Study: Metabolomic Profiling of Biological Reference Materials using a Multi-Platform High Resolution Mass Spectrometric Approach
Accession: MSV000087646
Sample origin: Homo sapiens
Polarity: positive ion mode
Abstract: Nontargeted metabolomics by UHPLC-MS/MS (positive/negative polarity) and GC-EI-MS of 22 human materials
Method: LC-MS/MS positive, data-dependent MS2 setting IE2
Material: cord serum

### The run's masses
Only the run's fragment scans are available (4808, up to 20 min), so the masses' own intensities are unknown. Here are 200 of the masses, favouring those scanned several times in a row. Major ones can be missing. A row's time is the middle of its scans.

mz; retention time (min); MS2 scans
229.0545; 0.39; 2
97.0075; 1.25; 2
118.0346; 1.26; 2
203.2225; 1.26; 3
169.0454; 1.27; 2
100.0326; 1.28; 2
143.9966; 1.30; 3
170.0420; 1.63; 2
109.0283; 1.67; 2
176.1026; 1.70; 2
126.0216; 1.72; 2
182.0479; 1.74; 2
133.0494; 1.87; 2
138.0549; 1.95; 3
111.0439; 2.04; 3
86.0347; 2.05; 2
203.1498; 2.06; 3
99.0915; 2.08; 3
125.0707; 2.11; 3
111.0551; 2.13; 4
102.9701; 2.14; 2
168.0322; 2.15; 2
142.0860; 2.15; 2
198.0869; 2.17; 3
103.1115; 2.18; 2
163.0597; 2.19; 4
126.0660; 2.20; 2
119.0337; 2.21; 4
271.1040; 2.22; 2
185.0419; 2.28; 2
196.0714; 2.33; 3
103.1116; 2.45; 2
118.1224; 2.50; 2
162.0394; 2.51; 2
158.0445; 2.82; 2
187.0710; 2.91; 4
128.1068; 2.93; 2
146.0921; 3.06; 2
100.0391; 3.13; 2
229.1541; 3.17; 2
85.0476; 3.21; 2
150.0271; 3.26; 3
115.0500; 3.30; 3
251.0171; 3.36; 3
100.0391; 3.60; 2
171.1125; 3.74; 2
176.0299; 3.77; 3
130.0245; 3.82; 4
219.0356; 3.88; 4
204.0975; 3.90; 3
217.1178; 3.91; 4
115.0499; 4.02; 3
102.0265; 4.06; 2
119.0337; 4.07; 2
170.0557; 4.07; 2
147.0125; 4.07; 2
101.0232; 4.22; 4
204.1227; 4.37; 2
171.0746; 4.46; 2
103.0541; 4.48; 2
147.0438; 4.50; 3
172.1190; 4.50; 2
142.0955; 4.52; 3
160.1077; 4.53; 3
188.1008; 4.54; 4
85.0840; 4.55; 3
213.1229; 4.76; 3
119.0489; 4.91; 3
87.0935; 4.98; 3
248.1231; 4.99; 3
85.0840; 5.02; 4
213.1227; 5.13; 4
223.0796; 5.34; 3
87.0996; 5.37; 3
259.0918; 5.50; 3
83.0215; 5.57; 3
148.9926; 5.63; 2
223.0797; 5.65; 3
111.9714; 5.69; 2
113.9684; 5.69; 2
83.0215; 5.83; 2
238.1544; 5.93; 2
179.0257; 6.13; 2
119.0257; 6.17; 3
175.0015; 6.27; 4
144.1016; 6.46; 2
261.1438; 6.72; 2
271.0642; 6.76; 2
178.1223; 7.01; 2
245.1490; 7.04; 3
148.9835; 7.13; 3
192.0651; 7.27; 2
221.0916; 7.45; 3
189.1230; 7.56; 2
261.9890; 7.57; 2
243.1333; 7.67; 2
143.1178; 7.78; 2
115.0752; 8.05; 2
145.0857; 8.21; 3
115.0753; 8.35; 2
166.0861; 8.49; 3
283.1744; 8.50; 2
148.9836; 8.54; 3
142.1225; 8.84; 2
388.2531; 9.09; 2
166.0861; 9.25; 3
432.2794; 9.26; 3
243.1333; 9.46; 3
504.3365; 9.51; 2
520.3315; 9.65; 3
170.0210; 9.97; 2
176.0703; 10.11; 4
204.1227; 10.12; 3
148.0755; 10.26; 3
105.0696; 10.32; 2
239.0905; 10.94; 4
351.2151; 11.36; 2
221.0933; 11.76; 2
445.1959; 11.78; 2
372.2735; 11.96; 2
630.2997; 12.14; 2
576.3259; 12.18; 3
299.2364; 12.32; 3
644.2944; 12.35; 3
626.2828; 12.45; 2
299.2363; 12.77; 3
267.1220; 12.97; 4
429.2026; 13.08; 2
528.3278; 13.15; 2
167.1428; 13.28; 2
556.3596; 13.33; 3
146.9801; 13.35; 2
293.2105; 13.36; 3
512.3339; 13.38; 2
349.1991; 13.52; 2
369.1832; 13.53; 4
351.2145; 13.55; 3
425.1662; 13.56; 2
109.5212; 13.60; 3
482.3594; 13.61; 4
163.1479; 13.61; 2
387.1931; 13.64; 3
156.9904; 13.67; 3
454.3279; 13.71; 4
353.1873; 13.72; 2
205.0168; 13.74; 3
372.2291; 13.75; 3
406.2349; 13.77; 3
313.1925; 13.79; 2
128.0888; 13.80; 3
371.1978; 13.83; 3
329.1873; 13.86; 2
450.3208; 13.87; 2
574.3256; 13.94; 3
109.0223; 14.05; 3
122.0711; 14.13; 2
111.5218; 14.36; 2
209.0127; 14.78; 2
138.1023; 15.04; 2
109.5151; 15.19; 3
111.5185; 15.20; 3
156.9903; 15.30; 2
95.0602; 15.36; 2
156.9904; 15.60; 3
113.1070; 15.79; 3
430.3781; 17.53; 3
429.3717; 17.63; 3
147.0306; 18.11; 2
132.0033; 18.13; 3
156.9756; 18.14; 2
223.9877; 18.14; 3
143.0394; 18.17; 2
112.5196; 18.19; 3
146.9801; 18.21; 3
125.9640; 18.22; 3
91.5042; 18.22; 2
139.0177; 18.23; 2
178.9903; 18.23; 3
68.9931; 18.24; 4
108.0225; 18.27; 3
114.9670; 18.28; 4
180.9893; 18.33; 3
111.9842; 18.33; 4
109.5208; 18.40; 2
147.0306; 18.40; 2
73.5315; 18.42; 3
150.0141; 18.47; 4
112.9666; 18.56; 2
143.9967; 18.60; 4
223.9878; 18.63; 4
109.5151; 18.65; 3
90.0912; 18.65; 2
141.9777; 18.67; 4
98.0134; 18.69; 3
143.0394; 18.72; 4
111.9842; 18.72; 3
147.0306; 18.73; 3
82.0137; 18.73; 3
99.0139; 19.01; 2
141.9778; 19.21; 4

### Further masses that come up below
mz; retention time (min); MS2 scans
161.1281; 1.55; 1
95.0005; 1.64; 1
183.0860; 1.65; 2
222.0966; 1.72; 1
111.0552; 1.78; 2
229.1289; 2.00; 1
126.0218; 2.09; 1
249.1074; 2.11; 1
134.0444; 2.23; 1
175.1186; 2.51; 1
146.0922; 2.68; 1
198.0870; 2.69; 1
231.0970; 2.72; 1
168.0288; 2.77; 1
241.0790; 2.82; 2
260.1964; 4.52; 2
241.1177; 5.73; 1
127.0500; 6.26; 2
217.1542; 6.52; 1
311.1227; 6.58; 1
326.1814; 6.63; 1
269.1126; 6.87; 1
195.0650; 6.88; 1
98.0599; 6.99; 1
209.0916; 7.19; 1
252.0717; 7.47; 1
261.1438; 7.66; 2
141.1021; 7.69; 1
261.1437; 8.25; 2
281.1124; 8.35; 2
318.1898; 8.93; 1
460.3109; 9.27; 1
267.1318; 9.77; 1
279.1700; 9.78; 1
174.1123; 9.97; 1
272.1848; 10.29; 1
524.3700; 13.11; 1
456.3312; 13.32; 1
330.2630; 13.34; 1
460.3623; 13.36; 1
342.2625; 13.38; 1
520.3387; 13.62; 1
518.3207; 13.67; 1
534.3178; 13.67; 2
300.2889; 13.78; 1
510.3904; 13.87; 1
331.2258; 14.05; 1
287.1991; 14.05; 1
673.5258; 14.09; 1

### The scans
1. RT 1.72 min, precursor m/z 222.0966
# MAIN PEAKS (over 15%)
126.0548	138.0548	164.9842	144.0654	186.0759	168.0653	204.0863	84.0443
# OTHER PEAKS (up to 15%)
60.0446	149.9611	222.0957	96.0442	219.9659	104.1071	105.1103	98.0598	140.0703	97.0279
Likely N-acetylglucosamine, CC(=O)NC1C(O)OC(CO)C(O)C1O or a close isomer (C8H15NO6, [M+H]+). Class: Organooxygen compounds.
Assigned peaks: 222.0957 precursor; 204.0863 C8H14NO5+; 186.0759 C8H12NO4+; 168.0653 C8H10NO3+; 144.0654 C6H10NO3+; 140.0703 C7H10NO2+; 138.0548 C7H8NO2+; 126.0548 C6H8NO2+; 104.1071 C5H14NO+; 98.0598 C5H8NO+; 97.0279 C5H5O2+; 96.0442 C5H6NO+; 84.0443 C4H6NO+; 60.0446 C2H6NO+

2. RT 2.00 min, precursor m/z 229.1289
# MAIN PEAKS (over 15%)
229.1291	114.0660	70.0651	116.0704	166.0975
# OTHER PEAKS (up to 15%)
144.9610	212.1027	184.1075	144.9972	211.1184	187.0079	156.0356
N(delta)-(5-Methyl-4-oxo-2-imidazolin-2-yl)ornithine, C9H16N4O3, [M+H]+, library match (level 2). SMILES OC(=O)C(N)CCCNC1=NC(C)C(=O)N1 Alternative with the same formula: Cc1[nH]c(NCCCC(N)C(=O)O)nc1O. Compound class: Organic acids and derivatives > Carboxylic acids and derivatives.
Assigned peaks: 229.1291 precursor; 212.1027 C9H14N3O3+; 211.1184 C9H15N4O2+; 184.1075 C8H14N3O2+; 166.0975 C8H12N3O+; 116.0704 C5H10NO2+; 114.0660 C4H8N3O+; 70.0651 C4H8N+

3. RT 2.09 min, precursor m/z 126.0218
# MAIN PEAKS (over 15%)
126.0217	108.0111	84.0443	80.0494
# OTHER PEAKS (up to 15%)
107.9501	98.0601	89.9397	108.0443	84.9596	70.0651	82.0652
Likely Taurine, NCCS(=O)(=O)O or a close isomer (C2H7NO3S, [M+H]+).

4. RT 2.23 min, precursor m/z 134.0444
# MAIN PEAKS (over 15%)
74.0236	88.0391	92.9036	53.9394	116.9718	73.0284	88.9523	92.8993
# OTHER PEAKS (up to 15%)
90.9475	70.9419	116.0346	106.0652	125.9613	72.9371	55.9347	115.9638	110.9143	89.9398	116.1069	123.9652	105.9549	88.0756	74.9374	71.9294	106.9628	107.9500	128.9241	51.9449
Tentatively Aspartic acid, NC(CC(=O)O)C(=O)O (C4H7NO4, [M+H]+). Class: Carboxylic acids and derivatives.
Assigned peaks: 116.0346 C4H6NO3+; 88.0391 C3H6NO2+; 74.0236 C2H4NO2+; 73.0284 C3H5O2+
Possible structures for C4H7NO4 [M+H]+ (probability): Aspartic acid, NC(CC(=O)O)C(=O)O (0.53); other (0.47)

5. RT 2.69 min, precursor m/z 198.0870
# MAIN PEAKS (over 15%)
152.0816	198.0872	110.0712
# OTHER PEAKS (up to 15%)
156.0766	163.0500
Likely N-Acetylhistidine, CC(=O)NC(Cc1cnc[nH]1)C(=O)O (C8H11N3O3, [M+H]+). Class: Carboxylic acids and derivatives.
Assigned peaks: 198.0872 precursor; 163.0500 C8H7N2O2+; 156.0766 C6H10N3O2+; 152.0816 C7H10N3O+; 110.0712 C5H8N3+ histidine immonium
Possible structures for C8H11N3O3 [M+H]+ (probability): N-Acetylhistidine, CC(=O)NC(Cc1cnc[nH]1)C(=O)O (0.90); other (0.10)

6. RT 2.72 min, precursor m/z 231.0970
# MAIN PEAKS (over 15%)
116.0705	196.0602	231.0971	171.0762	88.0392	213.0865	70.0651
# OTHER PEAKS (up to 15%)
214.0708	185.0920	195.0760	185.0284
Likely Aspartyl-proline, NC(CC(=O)O)C(=O)N1CCCC1C(=O)O or a close isomer (C9H14N2O5, [M+H]+). Class: Carboxylic acids and derivatives.
Assigned peaks: 231.0971 precursor; 214.0708 C9H12NO5+; 213.0865 C9H13N2O4+; 196.0602 C9H10NO4+; 195.0760 C9H11N2O3+; 185.0920 C8H13N2O3+; 171.0762 C7H11N2O3+; 116.0705 C5H10NO2+; 88.0392 C3H6NO2+; 70.0651 C4H8N+

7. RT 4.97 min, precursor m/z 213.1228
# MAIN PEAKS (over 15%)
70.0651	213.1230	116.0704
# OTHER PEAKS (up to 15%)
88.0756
Tentatively Pro-Pro, O=C(O)C1CCCN1C(=O)C1CCCN1 or a related isomer (C10H16N2O3, [M+H]+). Class: Carboxylic acids and derivatives.
Assigned peaks: 213.1230 precursor; 116.0704 C5H10NO2+; 88.0756 C4H10NO+; 70.0651 C4H8N+

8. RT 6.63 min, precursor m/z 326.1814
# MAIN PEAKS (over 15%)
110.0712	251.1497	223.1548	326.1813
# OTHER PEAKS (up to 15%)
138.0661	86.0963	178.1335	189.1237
Tentatively CC(C)CC(NC(=O)C(N)Cc1cnc[nH]1)C(=O)NCC(=O)O or a related isomer (C14H23N5O4, [M+H]+). Class: Polypeptides.
Assigned peaks: 326.1813 precursor; 251.1497 C12H19N4O2+; 223.1548 C11H19N4O+; 189.1237 C8H17N2O3+; 178.1335 C10H16N3+; 138.0661 C6H8N3O+; 110.0712 C5H8N3+; 86.0963 C5H12N+
Possible structures for C14H23N5O4 [M+H]+ (probability): CC(C)CC(NC(=O)C(N)Cc1cnc[nH]1)C(=O)NCC(=O)O (0.18); CCC(C)C(NC(=O)C(N)Cc1cnc[nH]1)C(=O)NCC(=O)O (0.05); other (0.77)

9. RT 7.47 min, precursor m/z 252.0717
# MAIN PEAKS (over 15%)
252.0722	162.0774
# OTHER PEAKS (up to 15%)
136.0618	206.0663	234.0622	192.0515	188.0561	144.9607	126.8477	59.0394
Tentatively 2-(9H-purin-6-ylamino)butanedioic acid, O=C(O)CC(Nc1ncnc2[nH]cnc12)C(=O)O (C9H9N5O4, [M+H]+). Class: Carboxylic acids and derivatives.
Assigned peaks: 252.0722 precursor; 234.0622 C9H8N5O3+; 206.0663 C8H8N5O2+; 192.0515 C7H6N5O2+; 188.0561 C8H6N5O+; 162.0774 C7H8N5+; 136.0618 C5H6N5+
Possible structures for C9H9N5O4 [M+H]+ (probability): 2-(9H-purin-6-ylamino)butanedioic acid, O=C(O)CC(Nc1ncnc2[nH]cnc12)C(=O)O (0.52); other (0.48)

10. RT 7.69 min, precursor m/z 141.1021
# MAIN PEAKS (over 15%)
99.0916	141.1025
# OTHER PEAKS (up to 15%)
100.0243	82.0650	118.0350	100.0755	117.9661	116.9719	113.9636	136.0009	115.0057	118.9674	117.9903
Tentatively N-(4-cyanobutyl)acetamide, CC(=O)NCCCCC#N (C7H12N2O, [M+H]+).
Assigned peaks: 141.1025 precursor; 100.0755 C5H10NO+; 99.0916 C5H11N2+; 82.0650 C5H8N+
Possible structures for C7H12N2O [M+H]+ (probability): N-(4-cyanobutyl)acetamide, CC(=O)NCCCCC#N (0.67); other (0.33)

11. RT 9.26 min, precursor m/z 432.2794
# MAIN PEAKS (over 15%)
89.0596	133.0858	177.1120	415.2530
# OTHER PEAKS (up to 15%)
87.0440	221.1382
Likely Nonaethylene glycol, OCCOCCOCCOCCOCCOCCOCCOCCOCCO (C18H38O10, [M+NH4]+). Class: Organooxygen compounds.
Assigned peaks: 415.2530 C18H39O10+; 221.1382 C10H21O5+; 177.1120 C8H17O4+; 133.0858 C6H13O3+; 89.0596 C4H9O2+; 87.0440 C4H7O2+
Possible structures for C18H38O10 [M+NH4]+ (probability): Nonaethylene glycol, OCCOCCOCCOCCOCCOCCOCCOCCOCCO (0.88); other (0.12)

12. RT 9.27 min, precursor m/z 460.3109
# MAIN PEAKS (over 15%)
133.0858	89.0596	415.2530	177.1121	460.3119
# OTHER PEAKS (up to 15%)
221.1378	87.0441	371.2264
Tentatively PEG-10EO, CCOCCOCCOCCOCCOCCOCCOCCOCCOCCO (C20H42O10, [M+NH4]+). Class: Organooxygen compounds.
Assigned peaks: 460.3119 precursor; 415.2530 C18H39O10+; 371.2264 C16H35O9+; 221.1378 C10H21O5+; 177.1121 C8H17O4+; 133.0858 C6H13O3+; 89.0596 C4H9O2+; 87.0441 C4H7O2+
Possible structures for C20H42O10 [M+NH4]+ (probability): PEG-10EO, CCOCCOCCOCCOCCOCCOCCOCCOCCOCCO (0.55); other (0.45)

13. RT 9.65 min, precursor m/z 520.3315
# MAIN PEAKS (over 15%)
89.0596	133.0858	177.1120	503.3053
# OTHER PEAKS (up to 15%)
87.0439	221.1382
Neutral formula C22H46O12 ([M+NH4]+); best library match undecaethylene glycol, SMILES OCCOCCOCCOCCOCCOCCOCCOCCOCCOCCOCCO. (Organic oxygen compounds > Organooxygen compounds).
Assigned peaks: 503.3053 C22H47O12+; 221.1382 C10H21O5+; 177.1120 C8H17O4+; 133.0858 C6H13O3+; 89.0596 C4H9O2+; 87.0439 C4H7O2+

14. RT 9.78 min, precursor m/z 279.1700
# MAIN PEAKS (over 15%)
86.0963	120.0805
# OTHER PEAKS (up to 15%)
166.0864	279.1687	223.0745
Likely H-Leu-Phe-OH, CC(C)CC(N)C(=O)NC(Cc1ccccc1)C(=O)O or a close isomer (C15H22N2O3, [M+H]+). Class: Carboxylic acids and derivatives.
Assigned peaks: 279.1687 precursor; 166.0864 C9H12NO2+; 120.0805 C8H10N+; 86.0963 C5H12N+
Possible structures for C15H22N2O3 [M+H]+ (probability): H-Leu-Phe-OH, CC(C)CC(N)C(=O)NC(Cc1ccccc1)C(=O)O (0.41); H-Ile-Phe, CCC(C)C(N)C(=O)NC(Cc1ccccc1)C(=O)O (0.06); other (0.53)

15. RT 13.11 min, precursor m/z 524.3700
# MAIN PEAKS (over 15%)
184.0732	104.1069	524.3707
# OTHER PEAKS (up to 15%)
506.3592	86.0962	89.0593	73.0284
lysophosphatidylcholine; LPC 18:0; C26H54NO7P; [M+H]+. Branching and the place of the chain on the backbone are not determined.
Assigned peaks: 524.3707 precursor; 506.3592 C26H53NO6P+; 184.0732 C5H15NO4P+; 104.1069 C5H14NO+; 86.0962 C5H12N+; 73.0284 C3H5O2+

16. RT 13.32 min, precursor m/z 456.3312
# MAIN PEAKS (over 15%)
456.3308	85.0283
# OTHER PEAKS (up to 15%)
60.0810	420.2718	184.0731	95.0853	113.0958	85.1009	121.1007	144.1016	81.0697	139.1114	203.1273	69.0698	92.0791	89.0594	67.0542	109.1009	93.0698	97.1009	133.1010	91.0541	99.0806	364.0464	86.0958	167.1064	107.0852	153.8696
[M+H]+ of CAR 18:2;O2, C25H45NO6 (rule-based lipid annotation).
Assigned peaks: 456.3308 precursor; 203.1273 C10H19O4+; 167.1064 C10H15O2+; 144.1016 C7H14NO2+; 139.1114 C9H15O+; 133.1010 C10H13+; 121.1007 C9H13+; 113.0958 C7H13O+; 109.1009 C8H13+; 107.0852 C8H11+; 99.0806 C6H11O+; 97.1009 C7H13+; 95.0853 C7H11+; 93.0698 C7H9+; 91.0541 C7H7+; 86.0958 C5H12N+; 85.1009 C6H13+; 85.0283 C4H5O2+; 81.0697 C6H9+; 69.0698 C5H9+; 67.0542 C5H7+; 60.0810 C3H10N+

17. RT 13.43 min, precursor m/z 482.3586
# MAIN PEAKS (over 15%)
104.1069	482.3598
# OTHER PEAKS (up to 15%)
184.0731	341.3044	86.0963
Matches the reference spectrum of LPC O-16:0: C24H52NO6P, ion [M+H]+. (ether lysophosphatidylcholine).
Assigned peaks: 482.3598 precursor; 184.0731 C5H15NO4P+; 104.1069 C5H14NO+; 86.0963 C5H12N+

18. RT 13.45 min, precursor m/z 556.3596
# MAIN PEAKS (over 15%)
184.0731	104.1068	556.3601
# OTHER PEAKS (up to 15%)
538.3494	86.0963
Tentatively the lipid LPC 18:0;O2 (C26H54NO9P, [M+H]+).
Assigned peaks: 556.3601 precursor; 538.3494 C26H53NO8P+; 184.0731 C5H15NO4P+; 104.1068 C5H14NO+; 86.0963 C5H12N+

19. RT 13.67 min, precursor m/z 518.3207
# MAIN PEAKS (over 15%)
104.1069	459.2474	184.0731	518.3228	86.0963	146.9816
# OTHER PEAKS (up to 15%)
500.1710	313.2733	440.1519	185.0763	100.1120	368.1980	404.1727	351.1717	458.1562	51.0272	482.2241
Level 3: C24H50NO7P | [M+Na]+ | LPC 16:0 or isomer. Compound class: lysophosphatidylcholine.
Assigned peaks: 518.3228 precursor; 459.2474 C21H41NaO7P+; 313.2733 C19H37O3+; 146.9816 C2H5NaO4P+; 104.1069 C5H14NO+; 86.0963 C5H12N+

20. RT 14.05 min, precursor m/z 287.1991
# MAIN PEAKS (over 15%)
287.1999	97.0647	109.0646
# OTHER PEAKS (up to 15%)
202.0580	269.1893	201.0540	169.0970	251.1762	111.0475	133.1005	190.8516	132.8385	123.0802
Tentatively 4-Androstene-3,17-dione, CC12CCC3C(CCC4=CC(=O)CCC43C)C1CCC2=O (C19H26O2, [M+H]+). Class: Steroids and steroid derivatives.
Assigned peaks: 287.1999 precursor; 269.1893 C19H25O+; 133.1005 C10H13+; 123.0802 C8H11O+; 109.0646 C7H9O+; 97.0647 C6H9O+
Possible structures for C19H26O2 [M+H]+ (probability): 4-Androstene-3,17-dione, CC12CCC3C(CCC4=CC(=O)CCC43C)C1CCC2=O (0.60); CC1C(=O)CCC2C1CC1C2CCC2=CC(=O)CCC21C (0.04); other (0.36)

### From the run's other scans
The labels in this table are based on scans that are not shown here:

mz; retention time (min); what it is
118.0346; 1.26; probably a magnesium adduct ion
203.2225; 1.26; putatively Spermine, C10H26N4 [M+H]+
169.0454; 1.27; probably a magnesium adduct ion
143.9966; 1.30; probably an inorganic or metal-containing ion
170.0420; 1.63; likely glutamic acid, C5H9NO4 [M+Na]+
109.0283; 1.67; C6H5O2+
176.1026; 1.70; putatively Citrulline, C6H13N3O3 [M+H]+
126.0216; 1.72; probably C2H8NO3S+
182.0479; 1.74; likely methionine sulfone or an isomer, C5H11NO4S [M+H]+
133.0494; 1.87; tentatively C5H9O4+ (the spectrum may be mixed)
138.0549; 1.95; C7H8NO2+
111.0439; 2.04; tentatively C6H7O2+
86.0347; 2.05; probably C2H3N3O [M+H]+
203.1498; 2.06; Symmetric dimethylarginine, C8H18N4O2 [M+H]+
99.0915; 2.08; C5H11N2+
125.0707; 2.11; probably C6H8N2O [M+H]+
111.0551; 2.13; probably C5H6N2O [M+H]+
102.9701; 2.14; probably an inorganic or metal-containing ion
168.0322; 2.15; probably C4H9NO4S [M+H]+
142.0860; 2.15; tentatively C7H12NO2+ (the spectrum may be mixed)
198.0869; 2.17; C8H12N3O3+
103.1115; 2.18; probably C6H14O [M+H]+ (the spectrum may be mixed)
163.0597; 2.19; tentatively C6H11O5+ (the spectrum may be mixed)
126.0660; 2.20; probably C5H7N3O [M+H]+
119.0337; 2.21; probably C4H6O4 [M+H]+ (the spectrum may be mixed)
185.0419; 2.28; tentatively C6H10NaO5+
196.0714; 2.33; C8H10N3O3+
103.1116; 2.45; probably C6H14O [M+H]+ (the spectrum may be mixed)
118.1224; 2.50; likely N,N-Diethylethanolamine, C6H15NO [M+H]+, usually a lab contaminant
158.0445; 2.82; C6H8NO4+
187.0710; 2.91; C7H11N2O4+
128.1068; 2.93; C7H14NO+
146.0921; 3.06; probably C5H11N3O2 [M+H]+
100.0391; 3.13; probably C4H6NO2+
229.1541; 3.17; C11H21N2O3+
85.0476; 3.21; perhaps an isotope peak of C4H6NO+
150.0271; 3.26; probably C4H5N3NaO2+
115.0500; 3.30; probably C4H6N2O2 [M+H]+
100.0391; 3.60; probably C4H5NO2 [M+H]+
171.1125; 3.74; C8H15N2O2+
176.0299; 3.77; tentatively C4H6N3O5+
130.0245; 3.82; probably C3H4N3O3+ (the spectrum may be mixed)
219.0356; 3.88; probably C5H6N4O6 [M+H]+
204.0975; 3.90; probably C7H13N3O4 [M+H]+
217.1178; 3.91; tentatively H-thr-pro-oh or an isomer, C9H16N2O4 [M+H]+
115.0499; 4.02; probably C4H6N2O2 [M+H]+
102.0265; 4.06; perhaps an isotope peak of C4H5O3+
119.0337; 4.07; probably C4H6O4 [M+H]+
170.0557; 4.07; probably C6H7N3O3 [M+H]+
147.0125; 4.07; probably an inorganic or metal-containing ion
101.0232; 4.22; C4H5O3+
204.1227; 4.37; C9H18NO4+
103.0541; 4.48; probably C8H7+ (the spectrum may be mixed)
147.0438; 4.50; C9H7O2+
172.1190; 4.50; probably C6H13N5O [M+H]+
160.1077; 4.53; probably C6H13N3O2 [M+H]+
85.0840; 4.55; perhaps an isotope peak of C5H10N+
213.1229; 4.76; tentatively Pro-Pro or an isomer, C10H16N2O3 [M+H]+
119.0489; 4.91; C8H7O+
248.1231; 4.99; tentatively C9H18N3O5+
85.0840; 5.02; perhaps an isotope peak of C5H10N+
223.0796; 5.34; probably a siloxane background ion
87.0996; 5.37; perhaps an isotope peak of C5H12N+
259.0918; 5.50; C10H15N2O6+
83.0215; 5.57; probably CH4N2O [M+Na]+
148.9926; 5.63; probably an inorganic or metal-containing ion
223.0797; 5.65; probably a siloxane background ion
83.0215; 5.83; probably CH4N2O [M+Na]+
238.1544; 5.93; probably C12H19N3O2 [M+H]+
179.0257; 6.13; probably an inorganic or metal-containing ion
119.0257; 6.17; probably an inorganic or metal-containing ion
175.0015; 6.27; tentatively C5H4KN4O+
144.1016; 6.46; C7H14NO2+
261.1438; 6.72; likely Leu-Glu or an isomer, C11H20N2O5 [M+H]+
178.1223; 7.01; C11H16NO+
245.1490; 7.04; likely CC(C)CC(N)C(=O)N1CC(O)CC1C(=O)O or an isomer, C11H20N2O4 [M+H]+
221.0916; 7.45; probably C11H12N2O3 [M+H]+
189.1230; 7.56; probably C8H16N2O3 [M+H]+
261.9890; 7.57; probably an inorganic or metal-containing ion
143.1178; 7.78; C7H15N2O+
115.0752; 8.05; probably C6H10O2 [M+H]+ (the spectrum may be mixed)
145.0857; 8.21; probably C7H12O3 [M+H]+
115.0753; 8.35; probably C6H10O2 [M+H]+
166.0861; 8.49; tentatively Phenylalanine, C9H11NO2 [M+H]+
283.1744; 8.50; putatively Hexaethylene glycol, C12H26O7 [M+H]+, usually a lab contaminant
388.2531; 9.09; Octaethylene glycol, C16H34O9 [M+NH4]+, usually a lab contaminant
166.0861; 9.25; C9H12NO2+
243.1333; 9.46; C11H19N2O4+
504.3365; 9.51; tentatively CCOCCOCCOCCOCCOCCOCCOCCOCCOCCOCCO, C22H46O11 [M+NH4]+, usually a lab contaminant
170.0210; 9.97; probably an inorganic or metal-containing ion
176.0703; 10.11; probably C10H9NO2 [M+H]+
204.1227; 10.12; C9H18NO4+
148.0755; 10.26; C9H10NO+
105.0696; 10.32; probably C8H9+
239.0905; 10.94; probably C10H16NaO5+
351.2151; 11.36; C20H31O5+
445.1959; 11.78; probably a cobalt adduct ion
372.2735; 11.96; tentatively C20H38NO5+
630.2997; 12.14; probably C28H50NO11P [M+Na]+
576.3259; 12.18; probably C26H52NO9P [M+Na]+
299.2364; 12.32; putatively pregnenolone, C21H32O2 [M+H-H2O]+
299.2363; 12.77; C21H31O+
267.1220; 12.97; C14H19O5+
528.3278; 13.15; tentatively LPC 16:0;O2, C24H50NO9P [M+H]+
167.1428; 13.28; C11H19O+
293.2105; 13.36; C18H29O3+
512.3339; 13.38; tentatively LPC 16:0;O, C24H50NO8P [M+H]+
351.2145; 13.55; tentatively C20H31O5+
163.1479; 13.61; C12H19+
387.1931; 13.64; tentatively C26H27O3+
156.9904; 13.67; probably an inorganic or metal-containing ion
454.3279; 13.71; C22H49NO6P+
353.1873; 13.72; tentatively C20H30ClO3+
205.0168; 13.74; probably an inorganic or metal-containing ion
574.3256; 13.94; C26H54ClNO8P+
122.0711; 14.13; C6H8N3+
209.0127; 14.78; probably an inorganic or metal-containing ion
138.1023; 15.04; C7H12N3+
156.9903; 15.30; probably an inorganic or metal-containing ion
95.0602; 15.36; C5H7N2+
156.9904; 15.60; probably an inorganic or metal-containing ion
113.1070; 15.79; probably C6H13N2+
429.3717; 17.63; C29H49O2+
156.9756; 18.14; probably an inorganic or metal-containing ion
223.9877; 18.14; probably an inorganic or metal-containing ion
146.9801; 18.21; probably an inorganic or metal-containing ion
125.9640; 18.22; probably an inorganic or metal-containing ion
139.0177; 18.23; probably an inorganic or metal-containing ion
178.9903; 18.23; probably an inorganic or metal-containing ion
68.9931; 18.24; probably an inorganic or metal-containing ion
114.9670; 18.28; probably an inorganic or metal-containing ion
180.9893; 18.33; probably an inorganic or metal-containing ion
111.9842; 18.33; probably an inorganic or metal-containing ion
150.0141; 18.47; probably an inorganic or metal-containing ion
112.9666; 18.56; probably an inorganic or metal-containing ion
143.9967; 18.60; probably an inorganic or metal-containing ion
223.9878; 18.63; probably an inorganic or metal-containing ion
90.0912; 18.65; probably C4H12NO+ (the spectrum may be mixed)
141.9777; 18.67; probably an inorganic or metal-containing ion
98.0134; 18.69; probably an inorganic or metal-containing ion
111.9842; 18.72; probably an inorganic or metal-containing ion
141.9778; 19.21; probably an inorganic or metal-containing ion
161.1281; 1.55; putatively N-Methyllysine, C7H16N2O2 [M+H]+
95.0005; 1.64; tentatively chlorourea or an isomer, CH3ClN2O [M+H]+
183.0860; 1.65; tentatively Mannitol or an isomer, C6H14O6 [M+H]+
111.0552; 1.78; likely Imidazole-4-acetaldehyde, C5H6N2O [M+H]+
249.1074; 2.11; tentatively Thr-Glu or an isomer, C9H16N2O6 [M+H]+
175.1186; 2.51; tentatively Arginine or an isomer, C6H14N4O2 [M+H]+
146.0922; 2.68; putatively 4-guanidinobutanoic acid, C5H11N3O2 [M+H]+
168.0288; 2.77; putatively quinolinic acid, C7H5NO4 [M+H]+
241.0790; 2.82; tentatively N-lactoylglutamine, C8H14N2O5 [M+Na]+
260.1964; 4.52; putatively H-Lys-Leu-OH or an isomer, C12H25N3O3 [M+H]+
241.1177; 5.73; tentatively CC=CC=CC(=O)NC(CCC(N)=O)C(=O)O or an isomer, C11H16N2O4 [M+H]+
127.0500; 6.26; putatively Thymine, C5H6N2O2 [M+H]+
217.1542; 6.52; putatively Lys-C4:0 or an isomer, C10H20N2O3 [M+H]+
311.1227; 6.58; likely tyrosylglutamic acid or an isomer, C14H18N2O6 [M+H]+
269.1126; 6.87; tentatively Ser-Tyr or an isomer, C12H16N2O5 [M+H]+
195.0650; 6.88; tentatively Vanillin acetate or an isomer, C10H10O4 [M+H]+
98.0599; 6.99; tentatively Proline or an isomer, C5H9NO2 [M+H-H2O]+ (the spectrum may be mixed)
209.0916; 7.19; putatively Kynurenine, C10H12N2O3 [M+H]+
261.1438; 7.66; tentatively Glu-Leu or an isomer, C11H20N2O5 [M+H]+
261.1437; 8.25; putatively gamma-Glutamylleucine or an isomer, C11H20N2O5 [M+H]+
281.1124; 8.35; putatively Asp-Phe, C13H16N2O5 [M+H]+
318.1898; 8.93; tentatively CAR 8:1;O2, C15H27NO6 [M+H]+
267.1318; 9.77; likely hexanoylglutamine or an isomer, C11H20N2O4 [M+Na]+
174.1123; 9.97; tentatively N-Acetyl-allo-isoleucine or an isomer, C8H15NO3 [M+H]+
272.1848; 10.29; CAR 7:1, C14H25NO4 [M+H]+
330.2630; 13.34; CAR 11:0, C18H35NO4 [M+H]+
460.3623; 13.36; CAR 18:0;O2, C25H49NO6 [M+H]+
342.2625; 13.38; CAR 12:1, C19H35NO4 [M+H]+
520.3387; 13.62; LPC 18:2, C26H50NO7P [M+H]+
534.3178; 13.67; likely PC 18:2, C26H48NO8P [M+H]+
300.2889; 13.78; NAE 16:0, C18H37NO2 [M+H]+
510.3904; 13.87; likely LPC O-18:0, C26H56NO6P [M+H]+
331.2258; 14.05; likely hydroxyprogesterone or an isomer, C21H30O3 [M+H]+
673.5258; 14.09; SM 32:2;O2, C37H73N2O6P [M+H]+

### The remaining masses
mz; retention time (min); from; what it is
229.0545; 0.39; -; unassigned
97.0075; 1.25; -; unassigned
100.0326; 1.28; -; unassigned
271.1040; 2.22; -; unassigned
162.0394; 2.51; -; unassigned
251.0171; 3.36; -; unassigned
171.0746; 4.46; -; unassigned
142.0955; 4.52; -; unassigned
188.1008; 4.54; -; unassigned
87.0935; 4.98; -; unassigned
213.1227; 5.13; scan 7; tentatively Pro-Pro or an isomer, C10H16N2O3 [M+H]+
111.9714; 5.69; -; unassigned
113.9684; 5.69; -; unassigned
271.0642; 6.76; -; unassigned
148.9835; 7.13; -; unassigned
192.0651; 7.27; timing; probably [M+H-NH3]+ of the molecule that gives 209.0916 (putatively Kynurenine)
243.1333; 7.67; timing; probably [M+H-H2O]+ of the molecule that gives 261.1438 (tentatively Glu-Leu or an isomer)
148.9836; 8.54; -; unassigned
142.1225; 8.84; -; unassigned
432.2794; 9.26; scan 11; likely Nonaethylene glycol, C18H38O10 [M+NH4]+, usually a lab contaminant
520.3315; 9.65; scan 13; putatively undecaethylene glycol, C22H46O12 [M+NH4]+, usually a lab contaminant
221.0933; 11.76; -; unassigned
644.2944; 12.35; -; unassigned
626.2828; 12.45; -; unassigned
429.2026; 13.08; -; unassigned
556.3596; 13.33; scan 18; tentatively LPC 18:0;O2, C26H54NO9P [M+H]+
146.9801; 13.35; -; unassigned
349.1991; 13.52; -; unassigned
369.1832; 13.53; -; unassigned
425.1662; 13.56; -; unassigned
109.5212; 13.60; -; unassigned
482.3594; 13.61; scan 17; putatively LPC O-16:0, C24H52NO6P [M+H]+
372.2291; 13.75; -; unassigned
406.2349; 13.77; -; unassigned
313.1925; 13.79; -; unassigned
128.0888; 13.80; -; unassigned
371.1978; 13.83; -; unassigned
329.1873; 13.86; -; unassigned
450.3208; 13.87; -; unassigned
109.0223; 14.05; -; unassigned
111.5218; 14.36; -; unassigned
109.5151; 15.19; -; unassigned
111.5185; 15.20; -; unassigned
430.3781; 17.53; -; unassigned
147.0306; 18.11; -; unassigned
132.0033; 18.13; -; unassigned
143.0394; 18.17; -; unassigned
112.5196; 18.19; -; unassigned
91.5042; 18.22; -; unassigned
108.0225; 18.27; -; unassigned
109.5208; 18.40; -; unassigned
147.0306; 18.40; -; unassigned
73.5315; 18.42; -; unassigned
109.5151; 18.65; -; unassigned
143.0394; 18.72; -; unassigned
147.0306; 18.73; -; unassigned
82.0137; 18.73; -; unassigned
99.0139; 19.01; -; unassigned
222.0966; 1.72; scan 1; likely N-acetylglucosamine or an isomer, C8H15NO6 [M+H]+
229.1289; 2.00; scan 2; putatively N(delta)-(5-Methyl-4-oxo-2-imidazolin-2-yl)ornithine or an isomer, C9H16N4O3 [M+H]+
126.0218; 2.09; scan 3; likely Taurine or an isomer, C2H7NO3S [M+H]+
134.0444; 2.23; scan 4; tentatively Aspartic acid, C4H7NO4 [M+H]+
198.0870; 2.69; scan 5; likely N-Acetylhistidine, C8H11N3O3 [M+H]+
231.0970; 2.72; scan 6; likely Aspartyl-proline or an isomer, C9H14N2O5 [M+H]+
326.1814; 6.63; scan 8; tentatively CC(C)CC(NC(=O)C(N)Cc1cnc[nH]1)C(=O)NCC(=O)O or an isomer, C14H23N5O4 [M+H]+
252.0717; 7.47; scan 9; tentatively 2-(9H-purin-6-ylamino)butanedioic acid, C9H9N5O4 [M+H]+
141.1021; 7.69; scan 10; tentatively N-(4-cyanobutyl)acetamide, C7H12N2O [M+H]+
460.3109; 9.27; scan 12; tentatively PEG-10EO, C20H42O10 [M+NH4]+, usually a lab contaminant
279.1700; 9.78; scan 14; likely H-Leu-Phe-OH or an isomer, C15H22N2O3 [M+H]+
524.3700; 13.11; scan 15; LPC 18:0, C26H54NO7P [M+H]+
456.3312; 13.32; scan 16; CAR 18:2;O2, C25H45NO6 [M+H]+
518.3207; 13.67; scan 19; tentatively LPC 16:0 or an isomer, C24H50NO7P [M+Na]+
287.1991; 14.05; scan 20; tentatively 4-Androstene-3,17-dione, C19H26O2 [M+H]+

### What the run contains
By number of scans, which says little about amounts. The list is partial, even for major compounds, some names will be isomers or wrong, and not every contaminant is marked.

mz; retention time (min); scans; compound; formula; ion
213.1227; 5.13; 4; tentatively Pro-Pro or an isomer; C10H16N2O3; [M+H]+
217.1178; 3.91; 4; tentatively H-thr-pro-oh or an isomer; C9H16N2O4; [M+H]+
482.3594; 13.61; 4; putatively LPC O-16:0; C24H52NO6P; [M+H]+
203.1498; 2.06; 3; Symmetric dimethylarginine; C8H18N4O2; [M+H]+
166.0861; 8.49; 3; tentatively Phenylalanine; C9H11NO2; [M+H]+
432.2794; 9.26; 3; likely Nonaethylene glycol, usually a lab contaminant; C18H38O10; [M+NH4]+
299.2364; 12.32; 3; putatively pregnenolone; C21H32O2; [M+H-H2O]+
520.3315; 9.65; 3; putatively undecaethylene glycol, usually a lab contaminant; C22H46O12; [M+NH4]+
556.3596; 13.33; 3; tentatively LPC 18:0;O2; C26H54NO9P; [M+H]+
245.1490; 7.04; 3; likely CC(C)CC(N)C(=O)N1CC(O)CC1C(=O)O or an isomer; C11H20N2O4; [M+H]+
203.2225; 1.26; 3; putatively Spermine; C10H26N4; [M+H]+
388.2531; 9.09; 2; Octaethylene glycol, usually a lab contaminant; C16H34O9; [M+NH4]+
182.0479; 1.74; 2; likely methionine sulfone or an isomer; C5H11NO4S; [M+H]+
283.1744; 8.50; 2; putatively Hexaethylene glycol, usually a lab contaminant; C12H26O7; [M+H]+
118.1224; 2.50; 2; likely N,N-Diethylethanolamine, usually a lab contaminant; C6H15NO; [M+H]+
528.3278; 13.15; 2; tentatively LPC 16:0;O2; C24H50NO9P; [M+H]+
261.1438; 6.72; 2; likely Leu-Glu or an isomer; C11H20N2O5; [M+H]+
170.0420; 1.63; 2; likely glutamic acid; C5H9NO4; [M+Na]+
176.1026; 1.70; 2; putatively Citrulline; C6H13N3O3; [M+H]+
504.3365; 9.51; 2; tentatively CCOCCOCCOCCOCCOCCOCCOCCOCCOCCOCCO, usually a lab contaminant; C22H46O11; [M+NH4]+
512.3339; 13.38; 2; tentatively LPC 16:0;O; C24H50NO8P; [M+H]+
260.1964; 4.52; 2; putatively H-Lys-Leu-OH or an isomer; C12H25N3O3; [M+H]+
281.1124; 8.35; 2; putatively Asp-Phe; C13H16N2O5; [M+H]+
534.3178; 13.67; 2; likely PC 18:2; C26H48NO8P; [M+H]+
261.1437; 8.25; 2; putatively gamma-Glutamylleucine or an isomer; C11H20N2O5; [M+H]+
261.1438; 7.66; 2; tentatively Glu-Leu or an isomer; C11H20N2O5; [M+H]+
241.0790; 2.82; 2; tentatively N-lactoylglutamine; C8H14N2O5; [M+Na]+
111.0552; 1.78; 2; likely Imidazole-4-acetaldehyde; C5H6N2O; [M+H]+
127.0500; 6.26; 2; putatively Thymine; C5H6N2O2; [M+H]+
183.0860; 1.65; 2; tentatively Mannitol or an isomer; C6H14O6; [M+H]+
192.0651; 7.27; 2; putatively Kynurenine; C10H12N2O3; probably [M+H-NH3]+
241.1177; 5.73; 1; tentatively CC=CC=CC(=O)NC(CCC(N)=O)C(=O)O or an isomer; C11H16N2O4; [M+H]+
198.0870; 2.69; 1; likely N-Acetylhistidine; C8H11N3O3; [M+H]+
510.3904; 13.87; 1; likely LPC O-18:0; C26H56NO6P; [M+H]+
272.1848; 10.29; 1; CAR 7:1; C14H25NO4; [M+H]+
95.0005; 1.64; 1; tentatively chlorourea or an isomer; CH3ClN2O; [M+H]+
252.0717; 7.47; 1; tentatively 2-(9H-purin-6-ylamino)butanedioic acid; C9H9N5O4; [M+H]+
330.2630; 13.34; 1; CAR 11:0; C18H35NO4; [M+H]+
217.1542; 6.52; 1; putatively Lys-C4:0 or an isomer; C10H20N2O3; [M+H]+
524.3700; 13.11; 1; LPC 18:0; C26H54NO7P; [M+H]+
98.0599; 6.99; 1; tentatively Proline or an isomer (the spectrum may be mixed); C5H9NO2; [M+H-H2O]+
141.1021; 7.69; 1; tentatively N-(4-cyanobutyl)acetamide; C7H12N2O; [M+H]+
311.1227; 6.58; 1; likely tyrosylglutamic acid or an isomer; C14H18N2O6; [M+H]+
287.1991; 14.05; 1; tentatively 4-Androstene-3,17-dione; C19H26O2; [M+H]+
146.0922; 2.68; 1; putatively 4-guanidinobutanoic acid; C5H11N3O2; [M+H]+
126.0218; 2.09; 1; likely Taurine or an isomer; C2H7NO3S; [M+H]+
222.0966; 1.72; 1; likely N-acetylglucosamine or an isomer; C8H15NO6; [M+H]+
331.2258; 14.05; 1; likely hydroxyprogesterone or an isomer; C21H30O3; [M+H]+
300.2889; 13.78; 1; NAE 16:0; C18H37NO2; [M+H]+
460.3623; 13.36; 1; CAR 18:0;O2; C25H49NO6; [M+H]+
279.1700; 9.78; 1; likely H-Leu-Phe-OH or an isomer; C15H22N2O3; [M+H]+
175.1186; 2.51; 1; tentatively Arginine or an isomer; C6H14N4O2; [M+H]+
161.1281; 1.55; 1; putatively N-Methyllysine; C7H16N2O2; [M+H]+
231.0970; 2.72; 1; likely Aspartyl-proline or an isomer; C9H14N2O5; [M+H]+
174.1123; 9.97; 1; tentatively N-Acetyl-allo-isoleucine or an isomer; C8H15NO3; [M+H]+
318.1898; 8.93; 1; tentatively CAR 8:1;O2; C15H27NO6; [M+H]+
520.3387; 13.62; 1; LPC 18:2; C26H50NO7P; [M+H]+
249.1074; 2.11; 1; tentatively Thr-Glu or an isomer; C9H16N2O6; [M+H]+
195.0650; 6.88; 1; tentatively Vanillin acetate or an isomer; C10H10O4; [M+H]+
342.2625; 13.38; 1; CAR 12:1; C19H35NO4; [M+H]+
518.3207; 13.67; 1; tentatively LPC 16:0 or an isomer; C24H50NO7P; [M+Na]+
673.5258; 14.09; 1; SM 32:2;O2; C37H73N2O6P; [M+H]+
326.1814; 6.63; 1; tentatively CC(C)CC(NC(=O)C(N)Cc1cnc[nH]1)C(=O)NCC(=O)O or an isomer; C14H23N5O4; [M+H]+
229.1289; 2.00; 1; putatively N(delta)-(5-Methyl-4-oxo-2-imidazolin-2-yl)ornithine or an isomer; C9H16N4O3; [M+H]+
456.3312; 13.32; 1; CAR 18:2;O2; C25H45NO6; [M+H]+
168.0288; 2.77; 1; putatively quinolinic acid; C7H5NO4; [M+H]+
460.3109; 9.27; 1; tentatively PEG-10EO, usually a lab contaminant; C20H42O10; [M+NH4]+
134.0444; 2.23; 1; tentatively Aspartic acid; C4H7NO4; [M+H]+
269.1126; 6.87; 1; tentatively Ser-Tyr or an isomer; C12H16N2O5; [M+H]+
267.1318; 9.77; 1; likely hexanoylglutamine or an isomer; C11H20N2O4; [M+Na]+